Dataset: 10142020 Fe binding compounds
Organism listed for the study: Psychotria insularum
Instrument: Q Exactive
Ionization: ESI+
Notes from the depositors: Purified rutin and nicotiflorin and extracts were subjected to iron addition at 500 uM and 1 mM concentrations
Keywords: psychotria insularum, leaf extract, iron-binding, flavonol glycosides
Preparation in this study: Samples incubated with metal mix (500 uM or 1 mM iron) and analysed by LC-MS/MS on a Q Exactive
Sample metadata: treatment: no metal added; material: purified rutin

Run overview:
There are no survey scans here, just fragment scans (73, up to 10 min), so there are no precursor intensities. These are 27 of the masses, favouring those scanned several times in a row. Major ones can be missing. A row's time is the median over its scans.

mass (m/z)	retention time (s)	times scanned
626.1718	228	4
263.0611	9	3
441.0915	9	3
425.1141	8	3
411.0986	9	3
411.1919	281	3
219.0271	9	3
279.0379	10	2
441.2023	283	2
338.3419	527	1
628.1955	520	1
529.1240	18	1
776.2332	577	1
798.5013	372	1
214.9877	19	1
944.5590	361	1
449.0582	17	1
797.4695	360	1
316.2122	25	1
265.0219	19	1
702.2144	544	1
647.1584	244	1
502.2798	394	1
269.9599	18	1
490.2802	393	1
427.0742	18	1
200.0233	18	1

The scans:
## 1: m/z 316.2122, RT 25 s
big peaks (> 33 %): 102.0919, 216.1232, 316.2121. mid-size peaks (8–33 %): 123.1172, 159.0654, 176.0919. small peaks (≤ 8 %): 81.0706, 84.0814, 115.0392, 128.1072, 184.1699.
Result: Tentatively COC(=O)CCC(=O)OCCN1C(C)(C)CC(O)CC1(C)C or a related isomer (C16H29NO5, [M+H]+). (p = 0.52). Likely class: Fatty Acyls.
Chance of each structure for C16H29NO5 [M+H]+: 0.37 COC(=O)CCC(=O)OCCN1C(C)(C)CC(O)CC1(C)C; 0.07 C=C(CC(=O)OC)OOCCN1C(C)(C)CC(O)CC1(C)C; 0.05 COC(=O)CCC(=O)OCCN1C(C)(C)CCC(O)C1(C)C; 0.51 not listed
Annotated peaks: 316.2121 C16H30NO5+ (precursor); 216.1232 C10H18NO4+ (loss of C6H12O); 176.0919 C7H14NO4+ (loss of C9H16O); 159.0654 C7H11O4+ (loss of C9H19NO); 128.1072 C7H14NO+ (loss of C9H16O4); 123.1172 C9H15+ (loss of C7H15NO5); 115.0392 C5H7O3+; 102.0919 C5H12NO+; 84.0814 C5H10N+; 81.0706 C6H9+

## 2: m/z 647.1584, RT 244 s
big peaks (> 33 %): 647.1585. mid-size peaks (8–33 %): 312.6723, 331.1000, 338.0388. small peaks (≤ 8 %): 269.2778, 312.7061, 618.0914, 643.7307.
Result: Likely isorhamnetin-3-O-rutinoside, COc1cc(-c2oc3cc(O)cc(O)c3c(=O)c2OC2OC(COC3OC(C)C(O)C(O)C3O)C(O)C(O)C2O)ccc1O or a close isomer (C28H32O16, [M+Na]+). (p = 0.72). Likely class: Flavonoids.
Annotated peaks: 647.1585 C28H32NaO16+ (precursor); 331.1000 C12H20NaO9+

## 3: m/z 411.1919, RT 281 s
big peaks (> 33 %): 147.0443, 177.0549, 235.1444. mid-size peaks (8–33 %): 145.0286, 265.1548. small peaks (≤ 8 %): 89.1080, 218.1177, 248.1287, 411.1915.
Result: [M+H]+ of C23H26N2O5, probably COc1cc(C=CC(=O)NCCCCNC(=O)C=Cc2ccc(O)cc2)ccc1O. (p = 0.73). Likely class: Cinnamic acids and derivatives.
Chance of each structure for C23H26N2O5 [M+H]+: 0.73 COc1cc(C=CC(=O)NCCCCNC(=O)C=Cc2ccc(O)cc2)ccc1O; 0.04 Coumaroyl feruloylputrescine, COc1cc(C=CC(=O)N(CCCCN)C(=O)C=Cc2ccc(O)cc2)ccc1O; 0.23 not listed
Annotated peaks: 411.1915 C23H27N2O5+ (precursor); 265.1548 C14H21N2O3+ (loss of C9H6O2); 235.1444 C13H19N2O2+ (piece *NCCCCNC(=O)C=Cc1ccc(O)cc1); 218.1177 C13H16NO2+ (piece *CCCCNC(=O)C=Cc1ccc(O)cc1); 177.0549 C10H9O3+ feruloyl acylium; 147.0443 C9H7O2+ coumaroyl acylium; 145.0286 C9H5O2+

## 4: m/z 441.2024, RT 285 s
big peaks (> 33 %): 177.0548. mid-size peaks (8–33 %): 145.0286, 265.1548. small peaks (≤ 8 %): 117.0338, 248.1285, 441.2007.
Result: C24H28N2O6, seen as [M+H]+. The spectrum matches Diferuloyl putrescine, N(CCCCNC(=O)C=Cc1ccc(O)c(OC)c1)C(=O)C=Cc1ccc(O)c(OC)c1 (MSI level 2).
Annotated peaks: 441.2007 C24H29N2O6+ (precursor); 265.1548 C14H21N2O3+ (piece *NCCCCNC(=O)C=Cc1ccc(O)c(OC)c1); 248.1285 C14H18NO3+ (piece *CCCCNC(=O)C=Cc1ccc(O)c(OC)c1); 177.0548 C10H9O3+ feruloyl acylium; 145.0286 C9H5O2+; 117.0338 C8H5O+

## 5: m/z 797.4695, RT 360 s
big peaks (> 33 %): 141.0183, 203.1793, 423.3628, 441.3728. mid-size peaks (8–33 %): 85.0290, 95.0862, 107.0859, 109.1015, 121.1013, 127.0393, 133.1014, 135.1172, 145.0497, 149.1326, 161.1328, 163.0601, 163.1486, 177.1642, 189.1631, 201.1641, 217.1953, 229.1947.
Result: Tentatively Soyasaponin III, CC1(C)CC(O)C2(C)CCC3(C)C(=CCC4C5(C)CCC(OC6OC(C(=O)O)C(O)C(O)C6OC6OC(CO)C(O)C(O)C6O)C(C)(CO)C5CCC43C)C2C1 or a related isomer (C42H68O14, [M+H]+). (p = 0.52).
Chance of each structure for C42H68O14 [M+H]+: 0.29 Soyasaponin III, CC1(C)CC(O)C2(C)CCC3(C)C(=CCC4C5(C)CCC(OC6OC(C(=O)O)C(O)C(O)C6OC6OC(CO)C(O)C(O)C6O)C(C)(CO)C5CCC43C)C2C1; 0.71 not listed
Annotated peaks: 441.3728 C30H49O2+; 423.3628 C30H47O+; 229.1947 C17H25+; 217.1953 C16H25+; 203.1793 C15H23+; 201.1641 C15H21+; 177.1642 C13H21+; 163.1486 C12H19+; 163.0601 C6H11O5+; 161.1328 C12H17+; 149.1326 C11H17+; 145.0497 C6H9O4+; 141.0183 C6H5O4+; 135.1172 C10H15+; 133.1014 C10H13+; 127.0393 C6H7O3+; 121.1013 C9H13+; 109.1015 C8H13+; 107.0859 C8H11+; 95.0862 C7H11+; 85.0290 C4H5O2+

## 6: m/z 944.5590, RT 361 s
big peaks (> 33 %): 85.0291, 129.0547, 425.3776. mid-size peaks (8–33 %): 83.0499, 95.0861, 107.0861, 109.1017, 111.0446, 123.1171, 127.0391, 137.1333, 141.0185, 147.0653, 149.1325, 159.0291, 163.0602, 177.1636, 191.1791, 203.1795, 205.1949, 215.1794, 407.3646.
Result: Level 3: C48H78O17 | [M+NH4]+ | CC1OC(OC2C(OC3C(OC4CCC5(C)C(CCC6(C)C5CC=C5C7CC(C)(C)CC(O)C7(C)CCC56C)C4(C)C)OC(C(=O)O)C(O)C3O)OC(CO)C(O)C2O)C(O)C(O)C1O or isomer.
Annotated peaks: 425.3776 C30H49O+; 215.1794 C16H23+; 205.1949 C15H25+; 203.1795 C15H23+; 191.1791 C14H23+; 177.1636 C13H21+; 163.0602 C6H11O5+; 159.0291 C6H7O5+; 149.1325 C11H17+; 147.0653 C6H11O4+; 141.0185 C6H5O4+; 137.1333 C10H17+; 129.0547 C6H9O3+; 123.1171 C9H15+; 111.0446 C6H7O2+; 109.1017 C8H13+; 107.0861 C8H11+; 95.0861 C7H11+; 85.0291 C4H5O2+

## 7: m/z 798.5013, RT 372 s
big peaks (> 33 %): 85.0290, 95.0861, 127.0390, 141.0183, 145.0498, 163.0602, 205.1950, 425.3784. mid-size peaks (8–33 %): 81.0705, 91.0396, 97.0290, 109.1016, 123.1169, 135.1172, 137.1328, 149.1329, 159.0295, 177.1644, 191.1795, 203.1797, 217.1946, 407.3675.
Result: Likely formula C42H68O13 ([M+NH4]+, ion C42H72NO13+). (p = 1.00). Likely class: Prenol lipids.
Chance of each structure for C42H68O13 [M+NH4]+: 0.20 Azukisaponin I, CC1(C)CC(O)C2(C)CCC3(C)C(=CCC4C5(C)CCC(OC6OC(C(=O)O)C(O)C(O)C6OC6OC(CO)C(O)C(O)C6O)C(C)(C)C5CCC43C)C2C1; 0.05 CC1(C)CCC2(C)C(O)CC3(C)C(=CCC4C5(C)CCC(OC6OC(C(=O)O)C(O)C(O)C6OC6OC(CO)C(O)C(O)C6O)C(C)(C)C5CCC43C)C2C1; 0.03 CC1(C)CCC2(CO)CCC3(C)C(=CCC4C5(C)CCC(OC6OC(C(=O)O)C(O)C(OC7OC(CO)C(O)C(O)C7O)C6O)C(C)(C)C5CCC43C)C2C1 (in silico); 0.72 not listed
Annotated peaks: 425.3784 C30H49O+; 407.3675 C30H47+; 205.1950 C15H25+; 203.1797 C15H23+; 191.1795 C14H23+; 177.1644 C13H21+; 163.0602 C6H11O5+; 159.0295 C6H7O5+; 149.1329 C11H17+; 145.0498 C6H9O4+; 141.0183 C6H5O4+; 137.1328 C10H17+; 135.1172 C10H15+; 127.0390 C6H7O3+; 123.1169 C9H15+; 109.1016 C8H13+; 97.0290 C5H5O2+; 95.0861 C7H11+; 91.0396 C3H7O3+; 85.0290 C4H5O2+; 81.0705 C6H9+

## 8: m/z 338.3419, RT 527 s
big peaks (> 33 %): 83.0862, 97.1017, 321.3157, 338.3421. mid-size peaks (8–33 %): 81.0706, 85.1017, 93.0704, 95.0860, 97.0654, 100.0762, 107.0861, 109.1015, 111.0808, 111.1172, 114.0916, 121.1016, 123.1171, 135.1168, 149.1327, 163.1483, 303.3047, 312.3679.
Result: Likely formula C22H43NO ([M+H]+, ion C22H44NO+). (p = 0.96). Likely class: Fatty Acyls.
Annotated peaks: 338.3421 C22H44NO+ (precursor); 321.3157 C22H41O+ (loss of NH3); 303.3047 C22H39+ (loss of H2O + NH3); 163.1483 C12H19+; 149.1327 C11H17+; 135.1168 C10H15+; 123.1171 C9H15+; 121.1016 C9H13+; 114.0916 C6H12NO+; 111.1172 C8H15+; 111.0808 C7H11O+; 109.1015 C8H13+; 107.0861 C8H11+; 100.0762 C5H10NO+; 97.1017 C7H13+; 97.0654 C6H9O+; 95.0860 C7H11+; 93.0704 C7H9+; 85.1017 C6H13+; 83.0862 C6H11+; 81.0706 C6H9+

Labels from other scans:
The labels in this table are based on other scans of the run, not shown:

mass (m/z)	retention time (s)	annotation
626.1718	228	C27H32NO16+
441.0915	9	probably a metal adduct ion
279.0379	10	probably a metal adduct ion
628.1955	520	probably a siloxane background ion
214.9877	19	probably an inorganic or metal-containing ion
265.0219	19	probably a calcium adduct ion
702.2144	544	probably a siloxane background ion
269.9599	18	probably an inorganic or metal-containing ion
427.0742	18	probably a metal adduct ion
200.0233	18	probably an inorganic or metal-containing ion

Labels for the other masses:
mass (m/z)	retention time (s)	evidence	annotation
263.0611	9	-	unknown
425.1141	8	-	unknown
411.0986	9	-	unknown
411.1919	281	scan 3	likely COc1cc(C=CC(=O)NCCCCNC(=O)C=Cc2ccc(O)cc2)ccc1O, C23H26N2O5 [M+H]+
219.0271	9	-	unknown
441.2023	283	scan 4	putatively Diferuloyl putrescine, C24H28N2O6 [M+H]+
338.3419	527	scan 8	probably C22H43NO [M+H]+
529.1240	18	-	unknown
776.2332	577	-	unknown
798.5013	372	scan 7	probably C42H68O13 [M+NH4]+
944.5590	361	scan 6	tentatively CC1OC(OC2C(OC3C(OC4CCC5(C)C(CCC6(C)C5CC=C5C7CC(C)(C)CC(O)C7(C)CCC56C)C4(C)C)OC(C(=O)O)C(O)C3O)OC(CO)C(O)C2O)C(O)C(O)C1O or an isomer, C48H78O17 [M+NH4]+
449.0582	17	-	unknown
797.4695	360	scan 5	tentatively Soyasaponin III or an isomer, C42H68O14 [M+H]+
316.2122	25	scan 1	tentatively COC(=O)CCC(=O)OCCN1C(C)(C)CC(O)CC1(C)C or an isomer, C16H29NO5 [M+H]+, usually a lab contaminant
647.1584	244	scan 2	likely isorhamnetin-3-O-rutinoside or an isomer, C28H32O16 [M+Na]+
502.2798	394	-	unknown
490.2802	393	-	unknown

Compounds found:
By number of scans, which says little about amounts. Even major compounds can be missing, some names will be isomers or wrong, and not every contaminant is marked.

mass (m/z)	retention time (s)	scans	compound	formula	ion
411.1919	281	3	likely COc1cc(C=CC(=O)NCCCCNC(=O)C=Cc2ccc(O)cc2)ccc1O	C23H26N2O5	[M+H]+
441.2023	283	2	putatively Diferuloyl putrescine	C24H28N2O6	[M+H]+
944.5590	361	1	tentatively CC1OC(OC2C(OC3C(OC4CCC5(C)C(CCC6(C)C5CC=C5C7CC(C)(C)CC(O)C7(C)CCC56C)C4(C)C)OC(C(=O)O)C(O)C3O)OC(CO)C(O)C2O)C(O)C(O)C1O or an isomer	C48H78O17	[M+NH4]+
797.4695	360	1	tentatively Soyasaponin III or an isomer	C42H68O14	[M+H]+
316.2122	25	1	tentatively COC(=O)CCC(=O)OCCN1C(C)(C)CC(O)CC1(C)C or an isomer, usually a lab contaminant	C16H29NO5	[M+H]+
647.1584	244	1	likely isorhamnetin-3-O-rutinoside or an isomer	C28H32O16	[M+Na]+